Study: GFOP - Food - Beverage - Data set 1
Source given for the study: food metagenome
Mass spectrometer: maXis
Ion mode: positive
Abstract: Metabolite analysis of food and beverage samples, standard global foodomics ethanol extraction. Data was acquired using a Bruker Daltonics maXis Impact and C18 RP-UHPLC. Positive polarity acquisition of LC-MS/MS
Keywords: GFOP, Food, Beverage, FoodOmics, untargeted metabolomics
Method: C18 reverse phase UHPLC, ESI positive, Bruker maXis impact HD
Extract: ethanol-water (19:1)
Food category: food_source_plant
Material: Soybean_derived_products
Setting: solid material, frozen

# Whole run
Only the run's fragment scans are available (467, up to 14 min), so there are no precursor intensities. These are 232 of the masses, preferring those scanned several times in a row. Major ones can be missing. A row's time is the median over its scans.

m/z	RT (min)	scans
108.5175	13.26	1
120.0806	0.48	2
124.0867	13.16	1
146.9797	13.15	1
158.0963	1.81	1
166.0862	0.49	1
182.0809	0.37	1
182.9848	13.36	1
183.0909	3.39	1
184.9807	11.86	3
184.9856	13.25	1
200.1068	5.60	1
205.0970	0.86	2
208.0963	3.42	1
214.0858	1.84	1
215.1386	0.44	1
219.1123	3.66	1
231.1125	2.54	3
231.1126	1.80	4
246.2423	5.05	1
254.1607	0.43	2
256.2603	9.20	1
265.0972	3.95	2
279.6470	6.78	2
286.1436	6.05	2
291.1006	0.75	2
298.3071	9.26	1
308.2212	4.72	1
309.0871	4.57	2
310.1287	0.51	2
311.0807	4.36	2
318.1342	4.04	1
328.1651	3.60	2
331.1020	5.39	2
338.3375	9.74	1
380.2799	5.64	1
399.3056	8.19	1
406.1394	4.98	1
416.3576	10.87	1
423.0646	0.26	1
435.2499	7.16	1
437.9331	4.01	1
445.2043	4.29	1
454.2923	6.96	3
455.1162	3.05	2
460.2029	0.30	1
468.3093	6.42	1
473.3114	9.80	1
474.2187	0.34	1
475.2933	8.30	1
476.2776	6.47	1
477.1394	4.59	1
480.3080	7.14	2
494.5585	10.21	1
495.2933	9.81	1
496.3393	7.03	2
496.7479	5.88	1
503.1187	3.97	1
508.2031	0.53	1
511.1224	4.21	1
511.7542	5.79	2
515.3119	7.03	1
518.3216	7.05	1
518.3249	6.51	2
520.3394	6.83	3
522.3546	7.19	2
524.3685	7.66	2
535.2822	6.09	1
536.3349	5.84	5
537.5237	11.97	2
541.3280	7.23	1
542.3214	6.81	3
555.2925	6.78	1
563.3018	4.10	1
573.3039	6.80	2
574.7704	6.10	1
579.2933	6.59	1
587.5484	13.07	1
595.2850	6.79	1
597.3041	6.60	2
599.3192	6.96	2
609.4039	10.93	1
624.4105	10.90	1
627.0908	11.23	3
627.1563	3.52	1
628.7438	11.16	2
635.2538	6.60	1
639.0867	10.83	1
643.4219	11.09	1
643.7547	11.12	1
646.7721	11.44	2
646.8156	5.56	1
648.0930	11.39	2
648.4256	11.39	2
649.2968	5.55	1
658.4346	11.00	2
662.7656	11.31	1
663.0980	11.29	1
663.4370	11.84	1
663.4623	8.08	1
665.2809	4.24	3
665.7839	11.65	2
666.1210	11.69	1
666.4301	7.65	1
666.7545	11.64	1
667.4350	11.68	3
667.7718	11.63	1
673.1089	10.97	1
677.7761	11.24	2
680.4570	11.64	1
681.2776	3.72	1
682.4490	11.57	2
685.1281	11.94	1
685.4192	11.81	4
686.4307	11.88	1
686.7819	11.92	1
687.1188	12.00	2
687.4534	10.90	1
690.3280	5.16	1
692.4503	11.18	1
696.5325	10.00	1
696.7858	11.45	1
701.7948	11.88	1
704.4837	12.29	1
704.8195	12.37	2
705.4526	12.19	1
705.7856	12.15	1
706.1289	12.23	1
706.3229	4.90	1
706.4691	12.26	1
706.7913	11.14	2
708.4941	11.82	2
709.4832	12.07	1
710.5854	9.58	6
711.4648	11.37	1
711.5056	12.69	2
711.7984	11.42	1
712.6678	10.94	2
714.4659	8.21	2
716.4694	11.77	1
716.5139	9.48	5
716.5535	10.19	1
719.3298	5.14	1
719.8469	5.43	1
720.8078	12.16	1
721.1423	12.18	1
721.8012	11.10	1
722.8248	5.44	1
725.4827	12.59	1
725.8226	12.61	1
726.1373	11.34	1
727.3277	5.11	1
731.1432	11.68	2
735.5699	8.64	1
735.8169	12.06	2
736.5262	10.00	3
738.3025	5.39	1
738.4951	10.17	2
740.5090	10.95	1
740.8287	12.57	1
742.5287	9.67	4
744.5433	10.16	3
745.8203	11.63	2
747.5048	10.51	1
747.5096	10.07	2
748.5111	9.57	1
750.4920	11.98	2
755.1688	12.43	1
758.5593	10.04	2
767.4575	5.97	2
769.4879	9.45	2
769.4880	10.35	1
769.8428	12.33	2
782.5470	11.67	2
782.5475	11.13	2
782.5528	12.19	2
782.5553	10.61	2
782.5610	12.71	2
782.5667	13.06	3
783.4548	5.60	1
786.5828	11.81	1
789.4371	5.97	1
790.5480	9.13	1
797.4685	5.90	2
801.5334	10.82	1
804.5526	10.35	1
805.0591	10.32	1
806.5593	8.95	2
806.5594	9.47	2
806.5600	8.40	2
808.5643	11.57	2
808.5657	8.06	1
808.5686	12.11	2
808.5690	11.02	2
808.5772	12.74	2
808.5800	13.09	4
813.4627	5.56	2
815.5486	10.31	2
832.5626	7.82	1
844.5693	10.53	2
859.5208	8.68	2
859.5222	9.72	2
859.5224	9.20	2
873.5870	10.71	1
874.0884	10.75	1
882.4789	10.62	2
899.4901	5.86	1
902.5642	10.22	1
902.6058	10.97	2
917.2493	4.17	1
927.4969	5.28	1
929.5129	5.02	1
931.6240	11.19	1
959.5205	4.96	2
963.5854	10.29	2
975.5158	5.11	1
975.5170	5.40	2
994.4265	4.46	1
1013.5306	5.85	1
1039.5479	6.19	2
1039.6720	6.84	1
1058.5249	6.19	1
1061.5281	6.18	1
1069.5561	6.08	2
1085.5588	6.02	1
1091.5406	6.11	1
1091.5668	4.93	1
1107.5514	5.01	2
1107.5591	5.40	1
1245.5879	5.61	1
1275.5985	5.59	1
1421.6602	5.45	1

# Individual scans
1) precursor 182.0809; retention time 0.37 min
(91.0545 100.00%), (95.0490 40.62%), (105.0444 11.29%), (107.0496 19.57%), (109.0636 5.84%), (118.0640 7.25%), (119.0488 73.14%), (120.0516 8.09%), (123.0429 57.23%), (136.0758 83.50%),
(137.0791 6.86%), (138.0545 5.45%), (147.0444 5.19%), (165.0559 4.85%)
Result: Level 2: Tyrosine | C9H11NO3 | [M+H]+ | NC(Cc1ccc(O)cc1)C(=O)O

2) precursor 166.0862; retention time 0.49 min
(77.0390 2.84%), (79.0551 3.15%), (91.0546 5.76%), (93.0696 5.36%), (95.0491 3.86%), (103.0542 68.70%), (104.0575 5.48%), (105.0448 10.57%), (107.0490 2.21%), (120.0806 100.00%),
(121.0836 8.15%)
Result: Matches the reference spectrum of Phenylalanine. Formula C9H11NO2, ion [M+H]+, structure NC(Cc1ccccc1)C(=O)O.

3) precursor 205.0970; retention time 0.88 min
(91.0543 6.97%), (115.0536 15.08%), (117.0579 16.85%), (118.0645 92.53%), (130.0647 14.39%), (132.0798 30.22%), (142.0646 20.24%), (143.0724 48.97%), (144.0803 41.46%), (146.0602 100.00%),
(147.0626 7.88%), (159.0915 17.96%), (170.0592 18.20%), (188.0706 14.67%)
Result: C11H12N2O2, seen as [M+H]+. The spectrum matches Tryptophan, NC(Cc1c[nH]c2ccccc12)C(=O)O (MSI level 2).

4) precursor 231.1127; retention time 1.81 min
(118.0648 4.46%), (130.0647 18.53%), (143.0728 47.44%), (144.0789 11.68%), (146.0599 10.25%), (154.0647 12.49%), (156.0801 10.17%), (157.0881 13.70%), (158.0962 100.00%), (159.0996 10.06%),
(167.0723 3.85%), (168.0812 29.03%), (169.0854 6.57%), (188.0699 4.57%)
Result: [M+H]+, C13H14N2O2, c12ccccc1[nH]c1c2CC(C(=O)O)NC1C, Tetrahydroharman-3-carboxylic acid [level 2]

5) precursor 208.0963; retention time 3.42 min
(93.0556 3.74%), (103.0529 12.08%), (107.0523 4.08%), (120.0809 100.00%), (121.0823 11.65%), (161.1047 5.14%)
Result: Tentatively N-acetylphenylalanine, CC(=O)NC(Cc1ccccc1)C(=O)O (C11H13NO3, [M+H]+). A better scan would help confirm this.
Structure candidates for C11H13NO3 [M+H]+, most likely first:
N-acetylphenylalanine, CC(=O)NC(Cc1ccccc1)C(=O)O: 0.69
other: 0.31

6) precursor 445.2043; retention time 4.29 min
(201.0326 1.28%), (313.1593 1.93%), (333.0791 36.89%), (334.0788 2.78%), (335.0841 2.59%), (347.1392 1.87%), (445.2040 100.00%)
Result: [M+Na]+ of C19H34O10; a weak lead is 1-Octen-3-yl primeveroside, C=CC(CCCCC)OC1OC(COC2OCC(O)C(O)C2O)C(O)C(O)C1O or something close to it.
Structure candidates for C19H34O10 [M+Na]+, most likely first:
1-Octen-3-yl primeveroside, C=CC(CCCCC)OC1OC(COC2OCC(O)C(O)C2O)C(O)C(O)C1O: 0.33
other: 0.67

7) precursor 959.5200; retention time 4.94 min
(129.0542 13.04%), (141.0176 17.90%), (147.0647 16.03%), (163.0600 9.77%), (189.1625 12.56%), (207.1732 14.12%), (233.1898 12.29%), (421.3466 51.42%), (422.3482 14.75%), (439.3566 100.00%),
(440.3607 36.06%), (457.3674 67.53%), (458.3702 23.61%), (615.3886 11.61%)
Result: [M+H]+ of C48H78O19; a weak lead is CC1OC(OC2C(OC3C(OC4CCC5(C)C(CCC6(C)C5CC=C5C7CC(C)(CO)CC(O)C7(C)CCC56C)C4(C)CO)OC(C(=O)O)C(O)C3O)OC(CO)C(O)C2O)C(O)C(O)C1O or something close to it.
Structure candidates for C48H78O19 [M+H]+, most likely first:
CC1OC(OC2C(OC3C(OC4CCC5(C)C(CCC6(C)C5CC=C5C7CC(C)(CO)CC(O)C7(C)CCC56C)C4(C)CO)OC(C(=O)O)C(O)C3O)OC(CO)C(O)C2O)C(O)C(O)C1O: 0.26
soyasaponin A3, CC1OC(OC2C(OC3C(OC4CCC5(C)C(CCC6(C)C5CC=C5C7CC(C)(C)C(O)C(O)C7(C)CCC56C)C4(C)CO)OC(C(=O)O)C(O)C3O)OC(CO)C(O)C2O)C(O)C(O)C1O: 0.11
CC1OC(OC2C(OC3C(OC4CCC5(C)C(CCC6(C)C5CC=C5C7CC(C)(CO)C(C)C(O)C7(C)CCC56C)C4CO)OC(C(=O)O)C(O)C3O)OC(CO)C(O)C2O)C(O)C(O)C1O: 0.05
other: 0.58

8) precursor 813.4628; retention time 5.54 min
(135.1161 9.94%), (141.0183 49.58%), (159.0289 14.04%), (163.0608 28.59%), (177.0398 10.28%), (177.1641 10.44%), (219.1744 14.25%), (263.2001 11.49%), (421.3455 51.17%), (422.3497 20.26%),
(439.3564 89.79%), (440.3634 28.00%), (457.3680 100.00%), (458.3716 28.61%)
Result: [M+H]+ of C42H68O15; a weak lead is Kudzusaponin SA1, CC1(C)CC2C3=CCC4C5(C)CCC(OC6OC(C(=O)O)C(O)C(O)C6OC6OC(CO)C(O)C(O)C6O)C(C)(CO)C5CCC4(C)C3(C)CCC2(C)C(O)C1O or something close to it.
Structure candidates for C42H68O15 [M+H]+, most likely first:
Kudzusaponin SA1, CC1(C)CC2C3=CCC4C5(C)CCC(OC6OC(C(=O)O)C(O)C(O)C6OC6OC(CO)C(O)C(O)C6O)C(C)(CO)C5CCC4(C)C3(C)CCC2(C)C(O)C1O: 0.35
CC1(CO)CCC2(CO)C(O)CC3(C)C(=CCC4C5(C)CCC(OC6OC(C(=O)O)C(O)C(OC7OC(CO)C(O)C(O)C7O)C6O)C(C)(C)C5CCC43C)C2C1: 0.04
CC1(CO)CC(O)C2(C)CCC3(C)C(=CCC4C5(C)CCC(OC6OC(C(=O)O)C(O)C(O)C6OC6OC(CO)C(O)C(O)C6O)C(C)(CO)C5CCC43C)C2C1: 0.04
other: 0.57

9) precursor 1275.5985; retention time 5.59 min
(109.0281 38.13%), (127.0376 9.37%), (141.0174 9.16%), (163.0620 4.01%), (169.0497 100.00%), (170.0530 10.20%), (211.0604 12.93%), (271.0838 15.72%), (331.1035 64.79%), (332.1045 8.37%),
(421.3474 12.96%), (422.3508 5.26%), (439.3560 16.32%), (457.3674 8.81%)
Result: Likely Soyasaponin Af, CC(=O)OCC1OC(OC2C(O)COC(OC3C(O)C(C)(C)CC4C5=CCC6C7(C)CCC(OC8OC(C(=O)O)C(O)C(O)C8OC8OC(CO)C(O)C(O)C8O)C(C)(CO)C7CCC6(C)C5(C)CCC43C)C2O)C(OC(C)=O)C(OC(C)=O)C1OC(C)=O or a close isomer (C61H94O28, [M+H]+).

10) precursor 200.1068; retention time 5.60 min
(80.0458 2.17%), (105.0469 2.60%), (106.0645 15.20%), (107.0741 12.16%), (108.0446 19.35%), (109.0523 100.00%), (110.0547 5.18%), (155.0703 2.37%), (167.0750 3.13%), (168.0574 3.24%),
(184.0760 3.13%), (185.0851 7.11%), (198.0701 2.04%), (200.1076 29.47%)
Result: [M+H]+ of C13H13NO; a weak lead is 3-(4-methylanilino)phenol, Cc1ccc(Nc2cccc(O)c2)cc1 or something close to it.

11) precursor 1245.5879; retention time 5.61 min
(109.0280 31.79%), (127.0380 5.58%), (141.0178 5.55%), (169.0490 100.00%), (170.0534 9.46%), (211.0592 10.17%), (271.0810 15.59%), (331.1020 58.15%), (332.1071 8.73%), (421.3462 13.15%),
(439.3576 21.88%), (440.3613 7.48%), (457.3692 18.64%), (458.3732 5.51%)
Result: [M+H]+ of C60H92O27; a weak lead is Soyasaponin Ah, CC(=O)OCC1OC(OC2C(O)COC(OC3C(O)C(C)(C)CC4C5=CCC6C7(C)CCC(OC8OC(C(=O)O)C(O)C(O)C8OC8OCC(O)C(O)C8O)C(C)(CO)C7CCC6(C)C5(C)CCC43C)C2O)C(OC(C)=O)C(OC(C)=O)C1OC(C)=O or something close to it. Likely class: Prenol lipids.

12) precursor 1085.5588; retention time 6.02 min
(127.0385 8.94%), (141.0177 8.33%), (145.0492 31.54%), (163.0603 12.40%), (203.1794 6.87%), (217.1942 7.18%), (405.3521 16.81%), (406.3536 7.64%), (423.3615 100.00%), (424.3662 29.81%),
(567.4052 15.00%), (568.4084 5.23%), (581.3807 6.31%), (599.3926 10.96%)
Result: Likely CC1=C(O)C(=O)CC(OC2CC(C)(C)CC3C4=CCC5C6(C)CCC(OC7OC(C(=O)O)C(O)C(O)C7OC7OC(CO)C(O)C(O)C7OC7OC(CO)C(O)C(O)C7O)C(C)(CO)C6CCC5(C)C4(C)CCC23C)O1 or a close isomer (C54H84O22, [M+H]+).

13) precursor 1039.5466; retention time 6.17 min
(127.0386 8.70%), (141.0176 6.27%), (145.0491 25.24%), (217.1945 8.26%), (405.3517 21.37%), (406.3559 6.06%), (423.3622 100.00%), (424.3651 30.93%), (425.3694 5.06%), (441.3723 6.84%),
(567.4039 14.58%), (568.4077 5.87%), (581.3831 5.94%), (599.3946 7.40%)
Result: Likely 3-Rha(1-2)Ara(1-2)GluA-22-DDMP Soyasaponenol B (NMR), CC1=C(O)C(=O)CC(OC2CC(C)(C)CC3C4=CCC5C6(C)CCC(OC7OC(C(=O)O)C(O)C(O)C7OC7OCC(O)C(O)C7OC7OC(C)C(O)C(O)C7O)C(C)(CO)C6CCC5(C)C4(C)CCC23C)O1 or a close isomer (C53H82O20, [M+H]+).

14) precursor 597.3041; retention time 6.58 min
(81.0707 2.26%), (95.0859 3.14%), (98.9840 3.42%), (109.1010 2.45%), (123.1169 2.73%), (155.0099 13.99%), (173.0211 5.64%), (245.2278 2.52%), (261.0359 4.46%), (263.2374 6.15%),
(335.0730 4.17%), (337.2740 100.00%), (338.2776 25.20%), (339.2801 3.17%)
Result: Tentatively the lipid LPI 18:2 (C27H49O12P, [M+H]+).

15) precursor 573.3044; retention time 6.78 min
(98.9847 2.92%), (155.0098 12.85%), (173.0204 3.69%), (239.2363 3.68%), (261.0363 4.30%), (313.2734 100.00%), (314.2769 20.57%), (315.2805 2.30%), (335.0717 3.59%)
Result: Likely the lipid LPI 16:0 (C25H49O12P, [M+H]+).

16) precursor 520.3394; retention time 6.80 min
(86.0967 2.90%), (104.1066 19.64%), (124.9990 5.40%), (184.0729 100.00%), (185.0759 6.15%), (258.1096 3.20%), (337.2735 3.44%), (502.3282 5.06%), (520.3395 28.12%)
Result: LPC 18:2, C26H50NO7P, [M+H]+; lysophosphatidylcholine by its class-specific fragments.

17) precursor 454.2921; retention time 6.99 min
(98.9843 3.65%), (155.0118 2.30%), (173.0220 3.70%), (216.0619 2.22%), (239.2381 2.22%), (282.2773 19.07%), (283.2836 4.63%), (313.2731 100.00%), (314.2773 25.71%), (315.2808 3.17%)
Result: LPE 16:0, C21H44NO7P, [M+H]+; lysophosphatidylethanolamine by its class-specific fragments. The spectrum gives chain length, not branching or attachment site.

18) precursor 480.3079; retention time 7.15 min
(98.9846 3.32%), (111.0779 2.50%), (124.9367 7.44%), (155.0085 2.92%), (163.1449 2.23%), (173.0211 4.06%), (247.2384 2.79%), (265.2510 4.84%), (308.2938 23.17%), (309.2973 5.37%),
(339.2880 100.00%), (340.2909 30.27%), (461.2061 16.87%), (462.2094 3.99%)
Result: Lipid: LPE 18:1 (C23H46NO7P, [M+H]+).

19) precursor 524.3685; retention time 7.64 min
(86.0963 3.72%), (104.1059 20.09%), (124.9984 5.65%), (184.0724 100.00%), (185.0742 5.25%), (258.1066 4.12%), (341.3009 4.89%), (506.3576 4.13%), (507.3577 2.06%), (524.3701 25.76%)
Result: Lipid: LPC 18:0 (C26H54NO7P, [M+H]+).

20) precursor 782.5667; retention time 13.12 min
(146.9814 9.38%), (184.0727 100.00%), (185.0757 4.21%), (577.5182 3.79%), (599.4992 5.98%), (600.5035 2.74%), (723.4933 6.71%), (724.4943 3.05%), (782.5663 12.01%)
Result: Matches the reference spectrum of PC 34:1: C42H82NO8P, ion [M+Na]+.

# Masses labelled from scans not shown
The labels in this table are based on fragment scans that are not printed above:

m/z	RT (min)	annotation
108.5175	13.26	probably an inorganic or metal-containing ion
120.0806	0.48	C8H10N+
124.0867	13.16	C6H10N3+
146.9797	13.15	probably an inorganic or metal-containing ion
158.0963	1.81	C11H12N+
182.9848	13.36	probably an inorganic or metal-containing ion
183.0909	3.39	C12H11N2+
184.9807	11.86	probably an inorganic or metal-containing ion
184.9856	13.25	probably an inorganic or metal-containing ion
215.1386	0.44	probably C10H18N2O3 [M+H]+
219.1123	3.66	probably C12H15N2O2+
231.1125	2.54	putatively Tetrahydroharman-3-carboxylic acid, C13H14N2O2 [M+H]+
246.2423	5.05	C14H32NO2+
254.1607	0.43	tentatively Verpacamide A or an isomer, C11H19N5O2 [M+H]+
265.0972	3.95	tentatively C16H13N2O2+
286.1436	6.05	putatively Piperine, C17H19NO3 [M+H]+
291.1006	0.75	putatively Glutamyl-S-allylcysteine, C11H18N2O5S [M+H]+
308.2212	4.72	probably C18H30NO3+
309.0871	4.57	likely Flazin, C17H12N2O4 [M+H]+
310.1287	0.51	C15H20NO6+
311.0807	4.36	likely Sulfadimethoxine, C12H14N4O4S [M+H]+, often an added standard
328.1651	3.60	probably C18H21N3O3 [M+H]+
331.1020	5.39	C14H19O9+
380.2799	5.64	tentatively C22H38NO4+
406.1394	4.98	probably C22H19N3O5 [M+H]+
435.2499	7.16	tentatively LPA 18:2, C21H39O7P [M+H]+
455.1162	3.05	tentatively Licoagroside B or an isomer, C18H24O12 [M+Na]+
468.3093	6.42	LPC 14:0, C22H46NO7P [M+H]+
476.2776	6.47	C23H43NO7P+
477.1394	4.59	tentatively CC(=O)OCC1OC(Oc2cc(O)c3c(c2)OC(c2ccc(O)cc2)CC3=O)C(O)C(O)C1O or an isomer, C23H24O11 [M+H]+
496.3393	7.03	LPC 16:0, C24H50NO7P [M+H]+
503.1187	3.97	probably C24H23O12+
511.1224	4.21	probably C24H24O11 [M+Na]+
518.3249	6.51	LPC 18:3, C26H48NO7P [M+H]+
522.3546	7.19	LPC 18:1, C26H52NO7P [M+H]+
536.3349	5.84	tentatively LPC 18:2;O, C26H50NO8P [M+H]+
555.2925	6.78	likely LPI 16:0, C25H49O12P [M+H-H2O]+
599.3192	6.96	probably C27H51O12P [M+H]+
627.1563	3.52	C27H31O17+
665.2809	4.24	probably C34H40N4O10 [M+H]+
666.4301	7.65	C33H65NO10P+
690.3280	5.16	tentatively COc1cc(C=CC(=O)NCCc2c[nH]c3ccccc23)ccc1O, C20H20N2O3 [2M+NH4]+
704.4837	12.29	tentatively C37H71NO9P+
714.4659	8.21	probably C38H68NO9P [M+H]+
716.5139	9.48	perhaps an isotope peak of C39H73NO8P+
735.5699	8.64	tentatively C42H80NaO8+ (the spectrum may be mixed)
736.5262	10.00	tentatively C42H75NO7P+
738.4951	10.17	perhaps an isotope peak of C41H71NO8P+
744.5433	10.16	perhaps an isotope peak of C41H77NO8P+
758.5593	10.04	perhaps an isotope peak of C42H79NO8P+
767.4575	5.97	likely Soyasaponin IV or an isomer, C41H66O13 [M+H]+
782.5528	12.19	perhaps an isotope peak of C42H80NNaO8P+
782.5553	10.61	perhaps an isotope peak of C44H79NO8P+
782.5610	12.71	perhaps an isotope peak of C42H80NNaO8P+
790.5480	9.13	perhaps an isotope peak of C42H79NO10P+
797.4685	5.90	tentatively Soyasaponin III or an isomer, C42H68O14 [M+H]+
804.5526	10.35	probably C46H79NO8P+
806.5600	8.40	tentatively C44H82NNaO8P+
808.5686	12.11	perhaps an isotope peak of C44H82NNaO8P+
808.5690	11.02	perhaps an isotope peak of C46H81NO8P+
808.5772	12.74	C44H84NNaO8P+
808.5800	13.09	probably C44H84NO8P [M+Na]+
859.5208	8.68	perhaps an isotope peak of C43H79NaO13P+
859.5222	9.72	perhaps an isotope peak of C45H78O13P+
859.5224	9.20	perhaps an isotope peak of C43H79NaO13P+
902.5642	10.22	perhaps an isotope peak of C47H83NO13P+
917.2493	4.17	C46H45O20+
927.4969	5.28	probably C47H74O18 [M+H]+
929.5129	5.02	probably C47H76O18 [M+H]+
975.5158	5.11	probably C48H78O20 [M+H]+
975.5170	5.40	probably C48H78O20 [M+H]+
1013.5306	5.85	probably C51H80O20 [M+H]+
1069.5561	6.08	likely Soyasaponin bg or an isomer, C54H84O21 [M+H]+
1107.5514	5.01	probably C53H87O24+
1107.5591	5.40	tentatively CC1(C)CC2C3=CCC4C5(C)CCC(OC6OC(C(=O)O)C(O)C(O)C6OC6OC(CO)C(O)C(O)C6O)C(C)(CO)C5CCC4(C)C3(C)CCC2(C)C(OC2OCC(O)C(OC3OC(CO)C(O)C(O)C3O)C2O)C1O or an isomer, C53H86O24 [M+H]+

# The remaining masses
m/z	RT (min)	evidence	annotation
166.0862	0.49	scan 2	putatively Phenylalanine, C9H11NO2 [M+H]+
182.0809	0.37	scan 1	putatively Tyrosine, C9H11NO3 [M+H]+
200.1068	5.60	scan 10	tentatively 3-(4-methylanilino)phenol or an isomer, C13H13NO [M+H]+
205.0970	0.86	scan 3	putatively Tryptophan, C11H12N2O2 [M+H]+
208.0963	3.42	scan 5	tentatively N-acetylphenylalanine, C11H13NO3 [M+H]+
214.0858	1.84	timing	probably [M+H-NH3]+ of the molecule that gives 231.1126 (putatively Tetrahydroharman-3-carboxylic acid)
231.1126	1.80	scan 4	putatively Tetrahydroharman-3-carboxylic acid, C13H14N2O2 [M+H]+
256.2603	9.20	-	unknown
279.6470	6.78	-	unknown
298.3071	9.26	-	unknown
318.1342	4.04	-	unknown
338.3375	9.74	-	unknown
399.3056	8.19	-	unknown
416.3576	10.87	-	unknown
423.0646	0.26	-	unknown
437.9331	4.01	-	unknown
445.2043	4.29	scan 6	tentatively 1-Octen-3-yl primeveroside or an isomer, C19H34O10 [M+Na]+
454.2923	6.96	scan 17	LPE 16:0, C21H44NO7P [M+H]+
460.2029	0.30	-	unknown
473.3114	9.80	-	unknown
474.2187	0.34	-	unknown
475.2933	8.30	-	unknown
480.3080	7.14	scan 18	LPE 18:1, C23H46NO7P [M+H]+
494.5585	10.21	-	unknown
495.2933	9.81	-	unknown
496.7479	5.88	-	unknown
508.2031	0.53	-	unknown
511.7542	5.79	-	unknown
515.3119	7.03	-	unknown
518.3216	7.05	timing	probably [M+Na]+ of the molecule that gives 496.3393 (LPC 16:0)
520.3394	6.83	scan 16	LPC 18:2, C26H50NO7P [M+H]+
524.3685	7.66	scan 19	LPC 18:0, C26H54NO7P [M+H]+
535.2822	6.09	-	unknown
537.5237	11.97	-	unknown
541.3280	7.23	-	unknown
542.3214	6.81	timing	probably [M+Na]+ of the molecule that gives 520.3394 (LPC 18:2)
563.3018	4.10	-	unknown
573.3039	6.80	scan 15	likely LPI 16:0, C25H49O12P [M+H]+
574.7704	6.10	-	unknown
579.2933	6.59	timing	probably [M+H-H2O]+ of the molecule that gives 597.3041 (tentatively LPI 18:2)
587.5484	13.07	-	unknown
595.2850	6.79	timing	probably [M+Na]+ of the molecule that gives 573.3039 (likely LPI 16:0)
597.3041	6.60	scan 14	tentatively LPI 18:2, C27H49O12P [M+H]+
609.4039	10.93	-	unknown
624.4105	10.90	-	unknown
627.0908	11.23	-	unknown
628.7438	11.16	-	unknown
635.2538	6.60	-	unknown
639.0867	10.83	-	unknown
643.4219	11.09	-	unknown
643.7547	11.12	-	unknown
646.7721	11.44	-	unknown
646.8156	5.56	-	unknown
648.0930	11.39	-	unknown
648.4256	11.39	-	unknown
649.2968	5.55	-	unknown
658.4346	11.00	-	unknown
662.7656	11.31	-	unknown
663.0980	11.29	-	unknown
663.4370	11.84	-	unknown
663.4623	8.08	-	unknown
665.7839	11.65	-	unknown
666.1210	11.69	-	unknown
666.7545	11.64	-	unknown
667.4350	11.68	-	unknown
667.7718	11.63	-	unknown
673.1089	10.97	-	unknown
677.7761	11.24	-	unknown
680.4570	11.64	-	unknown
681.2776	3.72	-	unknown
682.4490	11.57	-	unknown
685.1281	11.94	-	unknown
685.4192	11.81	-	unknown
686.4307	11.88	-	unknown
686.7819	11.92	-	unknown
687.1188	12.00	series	likely an ethoxylated polymer, in a series 44.026 Da apart in neutral mass
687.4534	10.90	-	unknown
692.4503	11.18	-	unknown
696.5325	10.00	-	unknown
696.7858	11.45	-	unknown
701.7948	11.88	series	likely an ethoxylated polymer, in a series 44.026 Da apart in neutral mass
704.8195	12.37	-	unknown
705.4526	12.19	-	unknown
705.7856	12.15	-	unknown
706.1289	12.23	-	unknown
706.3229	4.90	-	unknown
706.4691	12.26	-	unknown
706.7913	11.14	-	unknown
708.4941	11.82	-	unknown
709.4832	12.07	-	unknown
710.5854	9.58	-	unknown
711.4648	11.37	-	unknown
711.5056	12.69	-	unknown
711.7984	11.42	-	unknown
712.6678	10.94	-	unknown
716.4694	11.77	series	likely an ethoxylated polymer, in a series 44.026 Da apart in neutral mass
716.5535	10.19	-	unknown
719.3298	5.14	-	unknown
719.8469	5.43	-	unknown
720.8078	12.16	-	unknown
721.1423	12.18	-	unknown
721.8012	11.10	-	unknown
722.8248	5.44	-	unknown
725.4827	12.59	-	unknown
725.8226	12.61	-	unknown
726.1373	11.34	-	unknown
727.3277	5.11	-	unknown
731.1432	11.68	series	likely an ethoxylated polymer, in a series 44.026 Da apart in neutral mass
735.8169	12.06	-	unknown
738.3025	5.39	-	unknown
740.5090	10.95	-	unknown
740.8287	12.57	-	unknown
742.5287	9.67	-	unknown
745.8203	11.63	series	likely an ethoxylated polymer, in a series 44.026 Da apart in neutral mass
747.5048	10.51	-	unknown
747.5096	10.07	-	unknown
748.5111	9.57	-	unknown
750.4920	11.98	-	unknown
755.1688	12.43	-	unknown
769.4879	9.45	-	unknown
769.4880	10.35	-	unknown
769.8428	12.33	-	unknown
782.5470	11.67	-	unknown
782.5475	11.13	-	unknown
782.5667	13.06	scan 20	putatively PC 34:1, C42H82NO8P [M+Na]+
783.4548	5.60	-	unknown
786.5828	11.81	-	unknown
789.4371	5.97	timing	probably [M+Na]+ of the molecule that gives 767.4575 (likely Soyasaponin IV or an isomer)
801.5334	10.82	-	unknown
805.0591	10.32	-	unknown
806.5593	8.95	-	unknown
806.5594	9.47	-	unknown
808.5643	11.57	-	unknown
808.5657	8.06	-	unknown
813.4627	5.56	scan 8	tentatively Kudzusaponin SA1 or an isomer, C42H68O15 [M+H]+
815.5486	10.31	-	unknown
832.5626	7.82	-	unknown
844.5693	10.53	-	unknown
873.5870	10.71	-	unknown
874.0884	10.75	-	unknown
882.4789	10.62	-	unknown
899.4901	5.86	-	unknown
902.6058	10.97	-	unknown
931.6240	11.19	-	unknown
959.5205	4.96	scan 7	tentatively CC1OC(OC2C(OC3C(OC4CCC5(C)C(CCC6(C)C5CC=C5C7CC(C)(CO)CC(O)C7(C)CCC56C)C4(C)CO)OC(C(=O)O)C(O)C3O)OC(CO)C(O)C2O)C(O)C(O)C1O or an isomer, C48H78O19 [M+H]+
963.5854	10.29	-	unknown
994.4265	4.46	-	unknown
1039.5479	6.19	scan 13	likely 3-Rha(1-2)Ara(1-2)GluA-22-DDMP Soyasaponenol B (NMR) or an isomer, C53H82O20 [M+H]+
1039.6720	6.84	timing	probably [2M+H]+ of the molecule that gives 520.3394 (LPC 18:2)
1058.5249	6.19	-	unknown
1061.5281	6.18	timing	probably [M+Na]+ of the molecule that gives 1039.5479 (C53H82O20)
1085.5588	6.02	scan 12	likely CC1=C(O)C(=O)CC(OC2CC(C)(C)CC3C4=CCC5C6(C)CCC(OC7OC(C(=O)O)C(O)C(O)C7OC7OC(CO)C(O)C(O)C7OC7OC(CO)C(O)C(O)C7O)C(C)(CO)C6CCC5(C)C4(C)CCC23C)O1 or an isomer, C54H84O22 [M+H]+
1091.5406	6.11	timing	probably [M+Na]+ of the molecule that gives 1069.5561 (likely Soyasaponin bg or an isomer)
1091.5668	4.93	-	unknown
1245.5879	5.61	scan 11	tentatively Soyasaponin Ah or an isomer, C60H92O27 [M+H]+
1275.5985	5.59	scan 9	likely Soyasaponin Af or an isomer, C61H94O28 [M+H]+
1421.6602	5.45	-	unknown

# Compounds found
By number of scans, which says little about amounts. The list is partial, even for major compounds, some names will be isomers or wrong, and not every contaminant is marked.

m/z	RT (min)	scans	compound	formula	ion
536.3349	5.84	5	tentatively LPC 18:2;O	C26H50NO8P	[M+H]+
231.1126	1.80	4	putatively Tetrahydroharman-3-carboxylic acid	C13H14N2O2	[M+H]+
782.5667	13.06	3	putatively PC 34:1	C42H82NO8P	[M+Na]+
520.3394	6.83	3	LPC 18:2	C26H50NO7P	[M+H]+
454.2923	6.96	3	LPE 16:0	C21H44NO7P	[M+H]+
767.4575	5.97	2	likely Soyasaponin IV or an isomer	C41H66O13	[M+H]+
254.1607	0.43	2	tentatively Verpacamide A or an isomer	C11H19N5O2	[M+H]+
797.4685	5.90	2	tentatively Soyasaponin III or an isomer	C42H68O14	[M+H]+
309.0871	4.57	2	likely Flazin	C17H12N2O4	[M+H]+
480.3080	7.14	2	LPE 18:1	C23H46NO7P	[M+H]+
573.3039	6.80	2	likely LPI 16:0	C25H49O12P	[M+H]+
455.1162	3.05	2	tentatively Licoagroside B or an isomer	C18H24O12	[M+Na]+
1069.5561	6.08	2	likely Soyasaponin bg or an isomer	C54H84O21	[M+H]+
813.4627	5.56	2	tentatively Kudzusaponin SA1 or an isomer	C42H68O15	[M+H]+
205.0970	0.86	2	putatively Tryptophan	C11H12N2O2	[M+H]+
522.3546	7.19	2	LPC 18:1	C26H52NO7P	[M+H]+
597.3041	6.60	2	tentatively LPI 18:2	C27H49O12P	[M+H]+
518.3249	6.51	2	LPC 18:3	C26H48NO7P	[M+H]+
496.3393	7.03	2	LPC 16:0	C24H50NO7P	[M+H]+
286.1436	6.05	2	putatively Piperine	C17H19NO3	[M+H]+
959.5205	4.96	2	tentatively CC1OC(OC2C(OC3C(OC4CCC5(C)C(CCC6(C)C5CC=C5C7CC(C)(CO)CC(O)C7(C)CCC56C)C4(C)CO)OC(C(=O)O)C(O)C3O)OC(CO)C(O)C2O)C(O)C(O)C1O or an isomer	C48H78O19	[M+H]+
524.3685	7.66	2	LPC 18:0	C26H54NO7P	[M+H]+
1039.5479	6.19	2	likely 3-Rha(1-2)Ara(1-2)GluA-22-DDMP Soyasaponenol B (NMR) or an isomer	C53H82O20	[M+H]+
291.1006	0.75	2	putatively Glutamyl-S-allylcysteine	C11H18N2O5S	[M+H]+
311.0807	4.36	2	likely Sulfadimethoxine, often an added standard	C12H14N4O4S	[M+H]+
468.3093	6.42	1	LPC 14:0	C22H46NO7P	[M+H]+
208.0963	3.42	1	tentatively N-acetylphenylalanine	C11H13NO3	[M+H]+
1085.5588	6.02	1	likely CC1=C(O)C(=O)CC(OC2CC(C)(C)CC3C4=CCC5C6(C)CCC(OC7OC(C(=O)O)C(O)C(O)C7OC7OC(CO)C(O)C(O)C7OC7OC(CO)C(O)C(O)C7O)C(C)(CO)C6CCC5(C)C4(C)CCC23C)O1 or an isomer	C54H84O22	[M+H]+
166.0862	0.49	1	putatively Phenylalanine	C9H11NO2	[M+H]+
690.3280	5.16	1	tentatively COc1cc(C=CC(=O)NCCc2c[nH]c3ccccc23)ccc1O	C20H20N2O3	[2M+NH4]+
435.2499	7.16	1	tentatively LPA 18:2	C21H39O7P	[M+H]+
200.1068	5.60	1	tentatively 3-(4-methylanilino)phenol or an isomer	C13H13NO	[M+H]+
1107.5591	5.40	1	tentatively CC1(C)CC2C3=CCC4C5(C)CCC(OC6OC(C(=O)O)C(O)C(O)C6OC6OC(CO)C(O)C(O)C6O)C(C)(CO)C5CCC4(C)C3(C)CCC2(C)C(OC2OCC(O)C(OC3OC(CO)C(O)C(O)C3O)C2O)C1O or an isomer	C53H86O24	[M+H]+
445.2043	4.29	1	tentatively 1-Octen-3-yl primeveroside or an isomer	C19H34O10	[M+Na]+
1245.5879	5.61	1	tentatively Soyasaponin Ah or an isomer	C60H92O27	[M+H]+
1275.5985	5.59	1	likely Soyasaponin Af or an isomer	C61H94O28	[M+H]+
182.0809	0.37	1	putatively Tyrosine	C9H11NO3	[M+H]+
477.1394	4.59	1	tentatively CC(=O)OCC1OC(Oc2cc(O)c3c(c2)OC(c2ccc(O)cc2)CC3=O)C(O)C(O)C1O or an isomer	C23H24O11	[M+H]+